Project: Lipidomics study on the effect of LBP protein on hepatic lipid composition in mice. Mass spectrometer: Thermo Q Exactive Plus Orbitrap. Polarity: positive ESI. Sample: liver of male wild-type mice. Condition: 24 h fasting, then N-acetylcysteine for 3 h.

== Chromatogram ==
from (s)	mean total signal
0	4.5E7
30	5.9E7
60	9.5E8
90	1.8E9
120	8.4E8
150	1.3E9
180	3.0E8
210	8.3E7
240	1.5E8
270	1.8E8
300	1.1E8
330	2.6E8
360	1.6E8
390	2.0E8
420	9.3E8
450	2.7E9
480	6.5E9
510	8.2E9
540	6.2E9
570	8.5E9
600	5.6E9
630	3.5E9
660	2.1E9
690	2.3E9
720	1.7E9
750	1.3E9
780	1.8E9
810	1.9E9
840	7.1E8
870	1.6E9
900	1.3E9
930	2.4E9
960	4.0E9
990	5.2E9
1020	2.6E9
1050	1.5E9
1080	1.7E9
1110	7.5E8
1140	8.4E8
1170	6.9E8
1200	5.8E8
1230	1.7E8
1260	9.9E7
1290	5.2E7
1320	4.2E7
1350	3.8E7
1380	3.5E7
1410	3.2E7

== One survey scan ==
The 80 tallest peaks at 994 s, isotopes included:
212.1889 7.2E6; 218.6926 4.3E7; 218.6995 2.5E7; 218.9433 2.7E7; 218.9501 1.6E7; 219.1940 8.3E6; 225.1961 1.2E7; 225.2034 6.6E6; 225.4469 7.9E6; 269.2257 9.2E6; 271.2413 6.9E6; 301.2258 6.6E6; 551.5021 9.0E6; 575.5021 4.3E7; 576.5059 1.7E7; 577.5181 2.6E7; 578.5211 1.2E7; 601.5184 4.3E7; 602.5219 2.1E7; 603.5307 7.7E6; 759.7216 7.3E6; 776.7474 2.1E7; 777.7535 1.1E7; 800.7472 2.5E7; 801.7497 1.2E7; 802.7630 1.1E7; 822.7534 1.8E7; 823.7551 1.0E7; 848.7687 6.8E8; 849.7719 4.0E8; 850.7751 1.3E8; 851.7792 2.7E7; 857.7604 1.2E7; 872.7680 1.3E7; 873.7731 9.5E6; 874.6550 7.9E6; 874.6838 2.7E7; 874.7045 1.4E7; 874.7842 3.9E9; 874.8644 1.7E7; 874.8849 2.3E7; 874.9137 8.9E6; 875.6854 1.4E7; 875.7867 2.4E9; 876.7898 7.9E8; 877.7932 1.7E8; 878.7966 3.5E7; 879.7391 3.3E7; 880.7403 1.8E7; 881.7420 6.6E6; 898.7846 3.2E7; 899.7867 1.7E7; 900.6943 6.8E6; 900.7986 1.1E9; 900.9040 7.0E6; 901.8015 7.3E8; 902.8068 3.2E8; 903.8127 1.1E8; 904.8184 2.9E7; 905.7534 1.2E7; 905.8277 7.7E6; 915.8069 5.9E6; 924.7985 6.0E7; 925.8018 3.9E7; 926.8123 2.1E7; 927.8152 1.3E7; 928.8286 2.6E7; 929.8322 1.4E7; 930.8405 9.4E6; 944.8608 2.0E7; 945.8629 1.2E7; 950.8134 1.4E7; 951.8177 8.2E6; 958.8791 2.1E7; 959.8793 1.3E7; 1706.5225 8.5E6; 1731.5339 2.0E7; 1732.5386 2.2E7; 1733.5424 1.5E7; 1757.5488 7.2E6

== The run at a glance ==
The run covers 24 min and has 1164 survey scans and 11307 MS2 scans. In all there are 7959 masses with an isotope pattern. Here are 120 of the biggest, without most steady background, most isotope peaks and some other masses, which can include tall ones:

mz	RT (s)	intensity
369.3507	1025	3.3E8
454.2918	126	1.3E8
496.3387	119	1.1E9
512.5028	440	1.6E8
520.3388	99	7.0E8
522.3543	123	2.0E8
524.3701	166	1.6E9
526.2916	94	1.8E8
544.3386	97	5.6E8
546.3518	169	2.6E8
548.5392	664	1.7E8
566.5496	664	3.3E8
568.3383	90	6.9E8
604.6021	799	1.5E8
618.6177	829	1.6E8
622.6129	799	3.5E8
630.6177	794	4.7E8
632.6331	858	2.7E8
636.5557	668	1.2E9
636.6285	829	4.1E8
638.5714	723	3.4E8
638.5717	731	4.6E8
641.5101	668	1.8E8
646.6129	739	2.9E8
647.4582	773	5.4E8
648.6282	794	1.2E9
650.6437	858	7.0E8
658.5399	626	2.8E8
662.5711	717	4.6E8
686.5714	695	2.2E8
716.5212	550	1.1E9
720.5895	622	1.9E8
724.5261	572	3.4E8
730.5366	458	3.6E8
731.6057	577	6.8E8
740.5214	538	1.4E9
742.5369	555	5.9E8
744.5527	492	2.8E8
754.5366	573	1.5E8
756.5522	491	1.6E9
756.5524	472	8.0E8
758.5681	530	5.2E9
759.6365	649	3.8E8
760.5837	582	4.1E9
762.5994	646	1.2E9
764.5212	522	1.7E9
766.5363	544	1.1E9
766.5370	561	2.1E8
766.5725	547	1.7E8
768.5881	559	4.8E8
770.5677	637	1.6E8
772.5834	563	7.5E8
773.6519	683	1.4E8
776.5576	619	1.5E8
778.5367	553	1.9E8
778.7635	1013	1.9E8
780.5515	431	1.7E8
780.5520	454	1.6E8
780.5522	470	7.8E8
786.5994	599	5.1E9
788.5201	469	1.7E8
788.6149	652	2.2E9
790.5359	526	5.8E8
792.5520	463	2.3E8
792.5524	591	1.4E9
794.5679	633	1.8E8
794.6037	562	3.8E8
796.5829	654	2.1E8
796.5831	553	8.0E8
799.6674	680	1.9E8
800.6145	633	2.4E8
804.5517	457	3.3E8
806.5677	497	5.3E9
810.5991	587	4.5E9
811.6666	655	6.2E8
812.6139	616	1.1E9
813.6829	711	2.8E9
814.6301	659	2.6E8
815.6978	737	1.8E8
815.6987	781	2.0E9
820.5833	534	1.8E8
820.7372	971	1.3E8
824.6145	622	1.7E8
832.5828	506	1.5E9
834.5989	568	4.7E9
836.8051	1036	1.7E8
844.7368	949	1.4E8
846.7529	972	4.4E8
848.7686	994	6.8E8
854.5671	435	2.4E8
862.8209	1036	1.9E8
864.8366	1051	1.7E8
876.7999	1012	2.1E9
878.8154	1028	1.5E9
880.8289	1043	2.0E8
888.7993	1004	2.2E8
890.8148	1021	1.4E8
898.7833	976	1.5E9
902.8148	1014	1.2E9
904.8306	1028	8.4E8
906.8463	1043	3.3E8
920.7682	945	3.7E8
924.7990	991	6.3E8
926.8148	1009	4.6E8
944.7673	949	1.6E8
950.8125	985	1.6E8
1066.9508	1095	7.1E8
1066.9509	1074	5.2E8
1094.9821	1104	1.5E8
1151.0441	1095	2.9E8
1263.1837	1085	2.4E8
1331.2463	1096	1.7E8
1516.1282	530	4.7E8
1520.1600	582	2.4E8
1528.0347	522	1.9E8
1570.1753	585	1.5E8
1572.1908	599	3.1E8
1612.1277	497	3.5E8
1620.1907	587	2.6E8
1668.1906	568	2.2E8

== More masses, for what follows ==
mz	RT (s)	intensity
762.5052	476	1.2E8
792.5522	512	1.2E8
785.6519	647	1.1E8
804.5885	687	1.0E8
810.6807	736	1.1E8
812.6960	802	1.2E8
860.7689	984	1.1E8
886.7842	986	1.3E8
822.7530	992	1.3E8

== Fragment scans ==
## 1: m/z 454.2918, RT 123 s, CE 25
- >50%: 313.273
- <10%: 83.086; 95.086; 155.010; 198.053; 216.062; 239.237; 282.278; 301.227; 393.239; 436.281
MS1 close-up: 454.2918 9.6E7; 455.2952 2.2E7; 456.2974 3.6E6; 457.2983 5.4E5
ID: LPE 16:0, C21H44NO7P, [M+H]+; lysophosphatidylethanolamine by its class-specific fragments. Branching and the place of the chain on the backbone are not determined.
Peak formulas, by exact mass: 393.239 C19H38O6P+; 282.278 C18H36NO+; 155.010 C3H8O5P+

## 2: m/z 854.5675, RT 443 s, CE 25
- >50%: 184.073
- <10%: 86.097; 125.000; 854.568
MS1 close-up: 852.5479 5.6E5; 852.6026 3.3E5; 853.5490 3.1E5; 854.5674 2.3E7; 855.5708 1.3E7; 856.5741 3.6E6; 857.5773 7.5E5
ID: Lipid PC 42:10 (C50H80NO8P, [M+H]+); chains and positions are not fixed.
Peak formulas, by exact mass: 854.568 precursor; 184.073 C5H15NO4P+; 86.097 C5H12N+

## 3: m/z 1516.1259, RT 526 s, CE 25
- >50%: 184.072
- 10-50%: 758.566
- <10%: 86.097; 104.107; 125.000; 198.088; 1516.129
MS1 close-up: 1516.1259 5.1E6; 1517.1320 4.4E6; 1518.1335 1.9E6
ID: Lipid PC 34:2 (C42H80NO8P, [2M+H]+); chains and positions are not fixed. Another ion of the same compound would help confirm this.
Peak formulas, by exact mass: 1516.129 precursor; 86.097 C5H12N+

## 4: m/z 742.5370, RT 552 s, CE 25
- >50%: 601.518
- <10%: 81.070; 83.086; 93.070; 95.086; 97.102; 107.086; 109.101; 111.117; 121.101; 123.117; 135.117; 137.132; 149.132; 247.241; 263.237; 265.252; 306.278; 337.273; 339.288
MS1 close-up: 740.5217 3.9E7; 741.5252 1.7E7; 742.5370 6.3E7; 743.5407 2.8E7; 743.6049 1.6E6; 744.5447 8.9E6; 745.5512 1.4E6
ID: Level 3: PE 36:3 | C41H76NO8P | [M+H]+. Only the total of carbons and double bonds is known.
Peak formulas, by exact mass: 601.518 C39H69O4+; 95.086 C7H11+; 81.070 C6H9+

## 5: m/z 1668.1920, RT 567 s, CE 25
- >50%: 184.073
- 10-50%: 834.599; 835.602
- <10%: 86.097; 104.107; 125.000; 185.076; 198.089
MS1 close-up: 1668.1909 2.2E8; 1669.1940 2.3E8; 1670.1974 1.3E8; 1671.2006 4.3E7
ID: Lipid PC 40:6 (C48H84NO8P, [2M+H]+); chains and positions are not fixed. Another ion of the same compound would help confirm this.
Peak formulas, by exact mass: 184.073 C5H15NO4P+; 86.097 C5H12N+

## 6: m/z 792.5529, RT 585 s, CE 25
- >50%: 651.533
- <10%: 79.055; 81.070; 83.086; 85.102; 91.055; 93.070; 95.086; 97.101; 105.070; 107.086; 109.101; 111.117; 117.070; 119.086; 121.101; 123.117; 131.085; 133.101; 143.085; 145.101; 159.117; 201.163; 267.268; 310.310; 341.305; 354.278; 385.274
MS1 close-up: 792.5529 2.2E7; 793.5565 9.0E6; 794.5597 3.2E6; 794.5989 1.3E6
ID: Level 3: PE 40:6 | C45H78NO8P | [M+H]+.
Peak formulas, by exact mass: 341.305 C21H41O3+; 131.085 C10H11+; 95.086 C7H11+; 93.070 C7H9+; 91.055 C7H7+; 81.070 C6H9+

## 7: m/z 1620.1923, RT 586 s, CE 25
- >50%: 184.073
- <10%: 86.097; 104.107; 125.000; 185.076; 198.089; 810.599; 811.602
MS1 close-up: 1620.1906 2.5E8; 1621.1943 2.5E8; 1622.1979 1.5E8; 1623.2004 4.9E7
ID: Lipid PC 38:4 (C46H84NO8P, [2M+H]+); chains and positions are not fixed. Another ion of the same compound would help confirm this.
Peak formulas, by exact mass: 184.073 C5H15NO4P+; 86.097 C5H12N+

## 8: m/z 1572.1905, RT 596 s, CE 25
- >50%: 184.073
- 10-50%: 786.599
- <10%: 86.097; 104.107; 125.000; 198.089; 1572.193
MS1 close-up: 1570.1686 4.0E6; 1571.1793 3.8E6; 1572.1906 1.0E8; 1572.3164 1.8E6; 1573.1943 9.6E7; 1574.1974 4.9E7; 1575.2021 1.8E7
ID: Lipid PC 36:2 (C44H84NO8P, [2M+H]+); chains and positions are not fixed. Another ion of the same compound would help confirm this.
Peak formulas, by exact mass: 1572.193 precursor; 184.073 C5H15NO4P+; 86.097 C5H12N+

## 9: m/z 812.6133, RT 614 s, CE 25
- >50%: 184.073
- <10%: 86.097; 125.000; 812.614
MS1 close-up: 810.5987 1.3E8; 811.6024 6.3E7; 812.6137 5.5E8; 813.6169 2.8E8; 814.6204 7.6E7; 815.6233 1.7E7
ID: Lipid PC 38:3 (C46H86NO8P, [M+H]+); chains and positions are not fixed.
Peak formulas, by exact mass: 812.614 precursor; 184.073 C5H15NO4P+; 86.097 C5H12N+

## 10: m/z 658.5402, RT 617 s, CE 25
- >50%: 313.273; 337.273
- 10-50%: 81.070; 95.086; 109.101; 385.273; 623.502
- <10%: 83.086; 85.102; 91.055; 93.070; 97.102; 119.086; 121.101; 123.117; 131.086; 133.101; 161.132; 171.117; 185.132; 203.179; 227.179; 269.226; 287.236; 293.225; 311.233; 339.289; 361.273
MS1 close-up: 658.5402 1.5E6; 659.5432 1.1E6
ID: [M+NH4]+ of DG 38:6, C41H68O5 (rule-based lipid annotation). Only the total of carbons and double bonds is known.
Peak formulas, by exact mass: 623.502 C41H67O4+; 385.273 C25H37O3+; 361.273 C23H37O3+; 339.289 C21H39O3+; 337.273 C21H37O3+; 269.226 C20H29+; 227.179 C17H23+; 203.179 C15H23+; 185.132 C14H17+; 171.117 C13H15+; 161.132 C12H17+; 133.101 C10H13+; 131.086 C10H11+; 123.117 C9H15+; 121.101 C9H13+; 119.086 C9H11+; 109.101 C8H13+; 97.102 C7H13+; 95.086 C7H11+; 93.070 C7H9+; 91.055 C7H7+; 85.102 C6H13+; 83.086 C6H11+; 81.070 C6H9+

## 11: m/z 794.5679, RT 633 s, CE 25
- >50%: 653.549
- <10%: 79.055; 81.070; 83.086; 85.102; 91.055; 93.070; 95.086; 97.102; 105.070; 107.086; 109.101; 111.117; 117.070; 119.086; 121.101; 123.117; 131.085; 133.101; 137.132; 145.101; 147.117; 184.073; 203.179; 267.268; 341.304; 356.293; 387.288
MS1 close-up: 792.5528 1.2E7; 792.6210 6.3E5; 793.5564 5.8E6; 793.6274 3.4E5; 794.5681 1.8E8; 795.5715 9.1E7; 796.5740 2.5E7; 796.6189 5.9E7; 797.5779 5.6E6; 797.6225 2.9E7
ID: [M+H]+ of PE 40:5, C45H80NO8P (rule-based lipid annotation). Only the total of carbons and double bonds is known.
Peak formulas, by exact mass: 341.304 C21H41O3+; 95.086 C7H11+; 81.070 C6H9+

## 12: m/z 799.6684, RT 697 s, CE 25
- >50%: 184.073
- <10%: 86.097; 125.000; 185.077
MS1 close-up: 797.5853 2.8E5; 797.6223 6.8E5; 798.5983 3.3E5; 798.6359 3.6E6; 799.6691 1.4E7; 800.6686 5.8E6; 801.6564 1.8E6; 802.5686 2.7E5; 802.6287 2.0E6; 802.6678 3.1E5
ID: Lipid SM 41:2;O2 (C46H91N2O6P, [M+H]+); chains and positions are not fixed.
Peak formulas, by exact mass: 184.073 C5H15NO4P+

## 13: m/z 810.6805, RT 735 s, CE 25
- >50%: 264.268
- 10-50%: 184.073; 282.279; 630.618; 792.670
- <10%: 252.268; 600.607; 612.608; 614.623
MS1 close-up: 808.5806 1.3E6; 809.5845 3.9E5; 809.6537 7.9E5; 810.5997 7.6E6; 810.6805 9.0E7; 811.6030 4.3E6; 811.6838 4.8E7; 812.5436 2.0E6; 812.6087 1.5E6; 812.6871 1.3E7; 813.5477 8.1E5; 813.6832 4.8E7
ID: HexCer 18:1;O2/24:1, C48H91NO8, [M+H]+; hexosylceramide by its class-specific fragments.
Peak formulas, by exact mass: 792.670 C48H90NO7+; 630.618 C42H80NO2+; 612.608 C42H78NO+; 282.279 C18H36NO+; 264.268 C18H34N+; 252.268 C17H34N+

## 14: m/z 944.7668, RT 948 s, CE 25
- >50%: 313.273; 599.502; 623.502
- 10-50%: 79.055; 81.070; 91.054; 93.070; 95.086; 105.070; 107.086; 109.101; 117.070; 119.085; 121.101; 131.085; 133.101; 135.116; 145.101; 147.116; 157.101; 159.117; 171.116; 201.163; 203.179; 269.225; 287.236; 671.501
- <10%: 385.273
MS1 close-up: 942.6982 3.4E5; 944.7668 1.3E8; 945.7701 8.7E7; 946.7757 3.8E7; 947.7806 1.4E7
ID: Level 3: TG 58:10 | C61H98O6 | [M+NH4]+.
Peak formulas, by exact mass: 623.502 C41H67O4+; 599.502 C39H67O4+; 385.273 C25H37O3+; 203.179 C15H23+; 201.163 C15H21+; 159.117 C12H15+; 157.101 C12H13+; 147.116 C11H15+; 145.101 C11H13+; 135.116 C10H15+; 133.101 C10H13+; 131.085 C10H11+; 121.101 C9H13+; 119.085 C9H11+; 117.070 C9H9+; 109.101 C8H13+; 107.086 C8H11+; 105.070 C8H9+; 95.086 C7H11+; 93.070 C7H9+; 91.054 C7H7+; 81.070 C6H9+; 79.055 C6H7+

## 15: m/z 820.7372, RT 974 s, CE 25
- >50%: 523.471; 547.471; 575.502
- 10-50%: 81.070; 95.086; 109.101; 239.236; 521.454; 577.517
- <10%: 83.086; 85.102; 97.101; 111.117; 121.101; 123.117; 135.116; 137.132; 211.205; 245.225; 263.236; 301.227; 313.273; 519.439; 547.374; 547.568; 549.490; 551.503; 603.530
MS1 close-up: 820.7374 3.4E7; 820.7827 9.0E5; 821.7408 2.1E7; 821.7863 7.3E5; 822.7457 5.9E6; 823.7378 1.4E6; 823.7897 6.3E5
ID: [M+NH4]+ of TG 48:2, C51H94O6 (rule-based lipid annotation). Sum composition; the individual chains are not resolved.
Peak formulas, by exact mass: 575.502 C37H67O4+; 551.503 C35H67O4+; 549.490 C35H65O4+; 547.471 C35H63O4+; 523.471 C33H63O4+; 519.439 C33H59O4+; 263.236 C18H31O+; 211.205 C14H27O+; 137.132 C10H17+; 123.117 C9H15+; 111.117 C8H15+; 109.101 C8H13+; 97.101 C7H13+; 95.086 C7H11+; 85.102 C6H13+; 83.086 C6H11+; 81.070 C6H9+

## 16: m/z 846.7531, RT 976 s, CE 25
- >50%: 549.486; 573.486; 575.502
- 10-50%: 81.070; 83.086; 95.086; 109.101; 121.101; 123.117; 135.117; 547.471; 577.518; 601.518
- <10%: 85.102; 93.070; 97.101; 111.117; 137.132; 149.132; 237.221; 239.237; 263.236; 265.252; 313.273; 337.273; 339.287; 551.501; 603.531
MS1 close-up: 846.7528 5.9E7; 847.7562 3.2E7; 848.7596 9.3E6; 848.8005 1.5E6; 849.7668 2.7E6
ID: Level 3: TG 50:3 | C53H96O6 | [M+NH4]+.
Peak formulas, by exact mass: 601.518 C39H69O4+; 577.518 C37H69O4+; 575.502 C37H67O4+; 573.486 C37H65O4+; 549.486 C35H65O4+; 547.471 C35H63O4+; 313.273 C19H37O3+; 239.237 C16H31O+; 237.221 C16H29O+; 149.132 C11H17+; 137.132 C10H17+; 135.117 C10H15+; 123.117 C9H15+; 121.101 C9H13+; 109.101 C8H13+; 97.101 C7H13+; 95.086 C7H11+; 85.102 C6H13+; 83.086 C6H11+; 81.070 C6H9+

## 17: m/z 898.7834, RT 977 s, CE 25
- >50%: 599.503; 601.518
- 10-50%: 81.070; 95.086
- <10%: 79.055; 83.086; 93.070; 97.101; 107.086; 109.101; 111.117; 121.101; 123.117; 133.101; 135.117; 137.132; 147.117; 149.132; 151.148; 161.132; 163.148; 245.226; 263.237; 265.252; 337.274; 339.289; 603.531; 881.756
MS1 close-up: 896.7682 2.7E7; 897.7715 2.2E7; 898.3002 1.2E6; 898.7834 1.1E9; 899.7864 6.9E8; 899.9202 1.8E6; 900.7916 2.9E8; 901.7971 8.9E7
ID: triacylglycerol; TG 54:5; C57H100O6; [M+NH4]+. Sum composition; the individual chains are not resolved.
Peak formulas, by exact mass: 601.518 C39H69O4+; 599.503 C39H67O4+; 265.252 C18H33O+; 263.237 C18H31O+; 135.117 C10H15+; 123.117 C9H15+; 121.101 C9H13+; 109.101 C8H13+; 97.101 C7H13+; 95.086 C7H11+; 93.070 C7H9+; 83.086 C6H11+; 81.070 C6H9+

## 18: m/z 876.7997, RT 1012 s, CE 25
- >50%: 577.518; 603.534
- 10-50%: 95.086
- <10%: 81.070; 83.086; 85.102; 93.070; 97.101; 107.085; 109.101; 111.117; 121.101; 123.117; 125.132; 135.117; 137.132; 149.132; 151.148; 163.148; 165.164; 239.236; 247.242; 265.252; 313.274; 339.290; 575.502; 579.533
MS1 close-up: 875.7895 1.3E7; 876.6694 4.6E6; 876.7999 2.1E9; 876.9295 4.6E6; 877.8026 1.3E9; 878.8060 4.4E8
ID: [M+NH4]+ of TG 52:2, C55H102O6 (rule-based lipid annotation). Sum composition; the individual chains are not resolved.
Peak formulas, by exact mass: 603.534 C39H71O4+; 577.518 C37H69O4+; 575.502 C37H67O4+; 265.252 C18H33O+; 135.117 C10H15+; 121.101 C9H13+; 109.101 C8H13+; 97.101 C7H13+; 95.086 C7H11+; 83.086 C6H11+; 81.070 C6H9+

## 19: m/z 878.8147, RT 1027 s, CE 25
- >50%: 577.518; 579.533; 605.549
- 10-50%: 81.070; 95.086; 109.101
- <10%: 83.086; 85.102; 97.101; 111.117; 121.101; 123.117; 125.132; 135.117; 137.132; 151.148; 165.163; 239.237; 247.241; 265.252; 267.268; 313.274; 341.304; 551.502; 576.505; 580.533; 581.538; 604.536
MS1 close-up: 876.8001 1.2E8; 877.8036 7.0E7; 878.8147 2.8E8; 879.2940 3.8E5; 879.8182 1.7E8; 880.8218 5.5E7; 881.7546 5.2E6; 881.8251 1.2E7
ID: triacylglycerol; TG 52:1; C55H104O6; [M+NH4]+.
Peak formulas, by exact mass: 605.549 C39H73O4+; 579.533 C37H71O4+; 577.518 C37H69O4+; 551.502 C35H67O4+; 267.268 C18H35O+; 265.252 C18H33O+; 239.237 C16H31O+; 123.117 C9H15+; 111.117 C8H15+; 109.101 C8H13+; 97.101 C7H13+; 95.086 C7H11+; 85.102 C6H13+; 83.086 C6H11+; 81.070 C6H9+

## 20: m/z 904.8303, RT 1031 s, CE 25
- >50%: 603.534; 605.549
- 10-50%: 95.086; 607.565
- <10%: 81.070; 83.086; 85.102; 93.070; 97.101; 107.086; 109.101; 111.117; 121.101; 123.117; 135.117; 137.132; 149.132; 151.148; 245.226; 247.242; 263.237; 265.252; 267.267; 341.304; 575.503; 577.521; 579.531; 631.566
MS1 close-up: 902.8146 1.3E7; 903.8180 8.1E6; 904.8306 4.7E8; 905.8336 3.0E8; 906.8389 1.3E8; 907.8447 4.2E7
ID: Level 3: TG 54:2 | C57H106O6 | [M+NH4]+.
Peak formulas, by exact mass: 631.566 C41H75O4+; 607.565 C39H75O4+; 605.549 C39H73O4+; 603.534 C39H71O4+; 575.503 C37H67O4+; 267.267 C18H35O+; 265.252 C18H33O+; 123.117 C9H15+; 109.101 C8H13+; 97.101 C7H13+; 95.086 C7H11+; 85.102 C6H13+; 83.086 C6H11+; 81.070 C6H9+

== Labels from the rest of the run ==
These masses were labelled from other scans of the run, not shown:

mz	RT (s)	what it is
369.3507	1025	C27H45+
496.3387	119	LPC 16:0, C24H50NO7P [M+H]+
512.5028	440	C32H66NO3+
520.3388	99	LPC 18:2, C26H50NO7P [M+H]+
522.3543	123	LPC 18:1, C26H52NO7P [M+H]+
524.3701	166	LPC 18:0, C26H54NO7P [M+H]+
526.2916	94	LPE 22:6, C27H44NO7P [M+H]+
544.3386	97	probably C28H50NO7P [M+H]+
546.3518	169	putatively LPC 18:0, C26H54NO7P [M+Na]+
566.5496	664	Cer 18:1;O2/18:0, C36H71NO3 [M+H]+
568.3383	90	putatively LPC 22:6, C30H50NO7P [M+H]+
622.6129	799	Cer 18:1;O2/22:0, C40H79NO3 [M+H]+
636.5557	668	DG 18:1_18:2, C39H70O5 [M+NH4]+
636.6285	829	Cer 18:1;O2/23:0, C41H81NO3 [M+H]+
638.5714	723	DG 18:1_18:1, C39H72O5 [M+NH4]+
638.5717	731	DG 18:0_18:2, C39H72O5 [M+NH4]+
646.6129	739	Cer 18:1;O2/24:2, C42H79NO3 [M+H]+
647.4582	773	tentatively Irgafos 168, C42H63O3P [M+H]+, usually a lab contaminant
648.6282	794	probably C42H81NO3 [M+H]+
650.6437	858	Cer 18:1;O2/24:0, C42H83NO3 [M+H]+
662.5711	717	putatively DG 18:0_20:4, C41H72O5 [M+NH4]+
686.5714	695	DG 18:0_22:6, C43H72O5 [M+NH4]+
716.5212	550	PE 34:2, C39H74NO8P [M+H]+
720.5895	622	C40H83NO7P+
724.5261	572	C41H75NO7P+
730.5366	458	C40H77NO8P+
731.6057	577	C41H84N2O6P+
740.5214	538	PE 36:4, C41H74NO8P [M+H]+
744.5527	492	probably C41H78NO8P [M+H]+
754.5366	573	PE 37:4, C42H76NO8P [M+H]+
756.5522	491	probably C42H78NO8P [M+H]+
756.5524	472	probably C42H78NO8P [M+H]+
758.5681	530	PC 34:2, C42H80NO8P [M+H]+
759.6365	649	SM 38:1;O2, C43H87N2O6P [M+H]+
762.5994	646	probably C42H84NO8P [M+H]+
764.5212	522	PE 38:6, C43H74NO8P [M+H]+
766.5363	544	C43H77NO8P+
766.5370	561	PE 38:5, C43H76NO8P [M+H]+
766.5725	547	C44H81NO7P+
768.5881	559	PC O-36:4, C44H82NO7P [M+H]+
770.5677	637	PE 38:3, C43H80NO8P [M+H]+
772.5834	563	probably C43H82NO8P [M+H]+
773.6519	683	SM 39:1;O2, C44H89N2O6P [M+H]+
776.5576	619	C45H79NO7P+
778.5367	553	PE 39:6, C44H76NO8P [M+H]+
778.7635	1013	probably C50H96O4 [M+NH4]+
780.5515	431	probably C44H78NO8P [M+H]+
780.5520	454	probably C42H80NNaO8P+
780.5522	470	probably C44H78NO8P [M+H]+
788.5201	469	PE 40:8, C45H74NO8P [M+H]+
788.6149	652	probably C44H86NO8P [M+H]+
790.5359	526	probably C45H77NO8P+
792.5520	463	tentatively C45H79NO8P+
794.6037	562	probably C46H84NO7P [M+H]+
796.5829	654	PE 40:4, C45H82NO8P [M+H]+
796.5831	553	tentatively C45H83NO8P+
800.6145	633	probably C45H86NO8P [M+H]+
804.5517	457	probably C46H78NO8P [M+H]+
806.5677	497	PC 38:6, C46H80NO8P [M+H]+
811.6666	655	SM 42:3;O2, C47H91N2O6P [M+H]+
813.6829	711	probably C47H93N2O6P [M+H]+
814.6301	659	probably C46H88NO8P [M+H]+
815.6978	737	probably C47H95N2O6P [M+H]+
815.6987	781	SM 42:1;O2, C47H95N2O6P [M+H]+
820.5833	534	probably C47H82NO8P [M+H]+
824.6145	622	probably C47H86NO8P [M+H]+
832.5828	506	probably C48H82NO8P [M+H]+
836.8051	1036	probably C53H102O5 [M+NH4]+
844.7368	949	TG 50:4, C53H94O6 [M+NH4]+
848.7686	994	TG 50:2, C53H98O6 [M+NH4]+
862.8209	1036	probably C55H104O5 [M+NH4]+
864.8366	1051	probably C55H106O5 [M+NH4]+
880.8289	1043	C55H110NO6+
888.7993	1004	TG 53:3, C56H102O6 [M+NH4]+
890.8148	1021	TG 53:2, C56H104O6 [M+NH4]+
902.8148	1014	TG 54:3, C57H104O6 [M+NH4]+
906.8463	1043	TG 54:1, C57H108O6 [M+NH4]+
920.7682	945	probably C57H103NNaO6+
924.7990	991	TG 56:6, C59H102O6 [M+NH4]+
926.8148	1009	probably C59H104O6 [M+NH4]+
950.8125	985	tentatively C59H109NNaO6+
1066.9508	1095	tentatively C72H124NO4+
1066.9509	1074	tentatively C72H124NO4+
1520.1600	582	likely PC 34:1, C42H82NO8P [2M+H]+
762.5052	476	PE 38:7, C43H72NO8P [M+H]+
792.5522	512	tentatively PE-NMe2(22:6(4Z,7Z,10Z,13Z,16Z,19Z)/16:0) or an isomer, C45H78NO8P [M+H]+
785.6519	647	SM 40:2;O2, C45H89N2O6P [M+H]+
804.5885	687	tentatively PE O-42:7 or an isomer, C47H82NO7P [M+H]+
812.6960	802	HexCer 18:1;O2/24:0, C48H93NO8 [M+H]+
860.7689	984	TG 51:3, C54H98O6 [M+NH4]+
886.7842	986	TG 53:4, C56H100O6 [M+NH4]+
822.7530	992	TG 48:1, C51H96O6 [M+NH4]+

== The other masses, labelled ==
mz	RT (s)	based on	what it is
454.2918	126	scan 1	LPE 16:0, C21H44NO7P [M+H]+
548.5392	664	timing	probably [M+H-H2O]+ of the molecule that gives 566.5496 (Cer 18:1;O2/18:0)
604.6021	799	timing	probably [M+H-H2O]+ of the molecule that gives 622.6129 (Cer 18:1;O2/22:0)
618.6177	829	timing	probably [M+H-H2O]+ of the molecule that gives 636.6285 (Cer 18:1;O2/23:0)
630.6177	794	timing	probably [M+H-H2O]+ of the molecule that gives 648.6282 (C42H81NO3)
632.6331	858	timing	probably [M+H-H2O]+ of the molecule that gives 650.6437 (Cer 18:1;O2/24:0)
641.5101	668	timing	probably [M+Na]+ of the molecule that gives 636.5557 (DG 18:1_18:2)
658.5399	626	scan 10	DG 38:6, C41H68O5 [M+NH4]+
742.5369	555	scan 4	PE 36:3, C41H76NO8P [M+H]+
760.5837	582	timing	probably [M+H]+ of the molecule that gives 1520.1600 (likely PC 34:1)
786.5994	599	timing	probably [M+H]+ of the molecule that gives 1572.1908 (likely PC 36:2)
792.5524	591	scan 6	PE 40:6, C45H78NO8P [M+H]+
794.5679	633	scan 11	PE 40:5, C45H80NO8P [M+H]+
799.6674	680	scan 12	SM 41:2;O2, C46H91N2O6P [M+H]+
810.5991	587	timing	probably [M+H]+ of the molecule that gives 1620.1907 (likely PC 38:4)
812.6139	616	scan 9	PC 38:3, C46H86NO8P [M+H]+
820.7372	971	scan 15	TG 48:2, C51H94O6 [M+NH4]+
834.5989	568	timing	probably [M+H]+ of the molecule that gives 1668.1906 (likely PC 40:6)
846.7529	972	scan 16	TG 50:3, C53H96O6 [M+NH4]+
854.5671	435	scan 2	PC 42:10, C50H80NO8P [M+H]+
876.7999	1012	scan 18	TG 52:2, C55H102O6 [M+NH4]+
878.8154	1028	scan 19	TG 52:1, C55H104O6 [M+NH4]+
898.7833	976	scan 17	TG 54:5, C57H100O6 [M+NH4]+
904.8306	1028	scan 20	TG 54:2, C57H106O6 [M+NH4]+
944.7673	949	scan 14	TG 58:10, C61H98O6 [M+NH4]+
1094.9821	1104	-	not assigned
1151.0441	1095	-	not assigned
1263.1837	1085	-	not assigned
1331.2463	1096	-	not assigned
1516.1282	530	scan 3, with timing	probably [2M+H]+ of the molecule that gives 758.5681 (PC 34:2)
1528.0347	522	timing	probably [2M+H]+ of the molecule that gives 764.5212 (PE 38:6)
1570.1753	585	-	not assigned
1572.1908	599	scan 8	likely PC 36:2, C44H84NO8P [2M+H]+
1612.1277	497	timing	probably [2M+H]+ of the molecule that gives 806.5677 (PC 38:6)
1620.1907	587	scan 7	likely PC 38:4, C46H84NO8P [2M+H]+
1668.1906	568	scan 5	likely PC 40:6, C48H84NO8P [2M+H]+
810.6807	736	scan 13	HexCer 18:1;O2/24:1, C48H91NO8 [M+H]+

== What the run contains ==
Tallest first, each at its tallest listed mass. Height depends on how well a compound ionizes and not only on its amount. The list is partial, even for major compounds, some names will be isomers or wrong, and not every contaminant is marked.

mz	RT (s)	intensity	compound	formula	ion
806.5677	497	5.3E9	PC 38:6	C46H80NO8P	[M+H]+
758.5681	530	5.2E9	PC 34:2	C42H80NO8P	[M+H]+
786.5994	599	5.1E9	likely PC 36:2	C44H84NO8P	probably [M+H]+
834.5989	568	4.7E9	likely PC 40:6	C48H84NO8P	probably [M+H]+
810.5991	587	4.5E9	likely PC 38:4	C46H84NO8P	probably [M+H]+
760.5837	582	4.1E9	likely PC 34:1	C42H82NO8P	probably [M+H]+
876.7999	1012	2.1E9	TG 52:2	C55H102O6	[M+NH4]+
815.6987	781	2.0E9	SM 42:1;O2	C47H95N2O6P	[M+H]+
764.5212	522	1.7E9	PE 38:6	C43H74NO8P	[M+H]+
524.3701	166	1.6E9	LPC 18:0	C26H54NO7P	[M+H]+
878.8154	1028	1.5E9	TG 52:1	C55H104O6	[M+NH4]+
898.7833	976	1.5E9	TG 54:5	C57H100O6	[M+NH4]+
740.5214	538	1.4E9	PE 36:4	C41H74NO8P	[M+H]+
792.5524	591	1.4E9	PE 40:6	C45H78NO8P	[M+H]+
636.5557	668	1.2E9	DG 18:1_18:2	C39H70O5	[M+NH4]+
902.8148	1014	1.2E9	TG 54:3	C57H104O6	[M+NH4]+
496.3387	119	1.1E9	LPC 16:0	C24H50NO7P	[M+H]+
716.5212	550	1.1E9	PE 34:2	C39H74NO8P	[M+H]+
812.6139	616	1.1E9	PC 38:3	C46H86NO8P	[M+H]+
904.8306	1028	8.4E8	TG 54:2	C57H106O6	[M+NH4]+
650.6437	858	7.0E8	Cer 18:1;O2/24:0	C42H83NO3	[M+H]+
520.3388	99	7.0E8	LPC 18:2	C26H50NO7P	[M+H]+
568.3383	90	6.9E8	putatively LPC 22:6	C30H50NO7P	[M+H]+
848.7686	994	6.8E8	TG 50:2	C53H98O6	[M+NH4]+
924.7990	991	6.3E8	TG 56:6	C59H102O6	[M+NH4]+
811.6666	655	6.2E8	SM 42:3;O2	C47H91N2O6P	[M+H]+
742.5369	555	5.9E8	PE 36:3	C41H76NO8P	[M+H]+
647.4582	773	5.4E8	tentatively Irgafos 168, usually a lab contaminant	C42H63O3P	[M+H]+
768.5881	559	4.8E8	PC O-36:4	C44H82NO7P	[M+H]+
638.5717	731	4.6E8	DG 18:0_18:2	C39H72O5	[M+NH4]+
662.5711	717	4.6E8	putatively DG 18:0_20:4	C41H72O5	[M+NH4]+
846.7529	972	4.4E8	TG 50:3	C53H96O6	[M+NH4]+
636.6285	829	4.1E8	Cer 18:1;O2/23:0	C41H81NO3	[M+H]+
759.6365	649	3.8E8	SM 38:1;O2	C43H87N2O6P	[M+H]+
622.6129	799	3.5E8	Cer 18:1;O2/22:0	C40H79NO3	[M+H]+
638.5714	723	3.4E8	DG 18:1_18:1	C39H72O5	[M+NH4]+
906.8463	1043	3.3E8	TG 54:1	C57H108O6	[M+NH4]+
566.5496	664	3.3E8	Cer 18:1;O2/18:0	C36H71NO3	[M+H]+
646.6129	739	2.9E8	Cer 18:1;O2/24:2	C42H79NO3	[M+H]+
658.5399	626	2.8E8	DG 38:6	C41H68O5	[M+NH4]+
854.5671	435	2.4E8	PC 42:10	C50H80NO8P	[M+H]+
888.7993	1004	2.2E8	TG 53:3	C56H102O6	[M+NH4]+
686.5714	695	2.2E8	DG 18:0_22:6	C43H72O5	[M+NH4]+
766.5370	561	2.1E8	PE 38:5	C43H76NO8P	[M+H]+
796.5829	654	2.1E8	PE 40:4	C45H82NO8P	[M+H]+
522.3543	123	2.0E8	LPC 18:1	C26H52NO7P	[M+H]+
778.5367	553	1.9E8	PE 39:6	C44H76NO8P	[M+H]+
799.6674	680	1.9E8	SM 41:2;O2	C46H91N2O6P	[M+H]+
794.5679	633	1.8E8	PE 40:5	C45H80NO8P	[M+H]+
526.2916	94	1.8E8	LPE 22:6	C27H44NO7P	[M+H]+
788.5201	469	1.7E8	PE 40:8	C45H74NO8P	[M+H]+
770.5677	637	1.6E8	PE 38:3	C43H80NO8P	[M+H]+
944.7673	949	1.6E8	TG 58:10	C61H98O6	[M+NH4]+
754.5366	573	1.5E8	PE 37:4	C42H76NO8P	[M+H]+
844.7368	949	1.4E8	TG 50:4	C53H94O6	[M+NH4]+
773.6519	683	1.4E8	SM 39:1;O2	C44H89N2O6P	[M+H]+
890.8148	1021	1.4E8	TG 53:2	C56H104O6	[M+NH4]+
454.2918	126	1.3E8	LPE 16:0	C21H44NO7P	[M+H]+
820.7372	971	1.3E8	TG 48:2	C51H94O6	[M+NH4]+
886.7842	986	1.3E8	TG 53:4	C56H100O6	[M+NH4]+
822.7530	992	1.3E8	TG 48:1	C51H96O6	[M+NH4]+
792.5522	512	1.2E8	tentatively PE-NMe2(22:6(4Z,7Z,10Z,13Z,16Z,19Z)/16:0) or an isomer	C45H78NO8P	[M+H]+
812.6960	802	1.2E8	HexCer 18:1;O2/24:0	C48H93NO8	[M+H]+
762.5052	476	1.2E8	PE 38:7	C43H72NO8P	[M+H]+
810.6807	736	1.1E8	HexCer 18:1;O2/24:1	C48H91NO8	[M+H]+
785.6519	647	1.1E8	SM 40:2;O2	C45H89N2O6P	[M+H]+
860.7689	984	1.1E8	TG 51:3	C54H98O6	[M+NH4]+
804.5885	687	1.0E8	tentatively PE O-42:7 or an isomer	C47H82NO7P	[M+H]+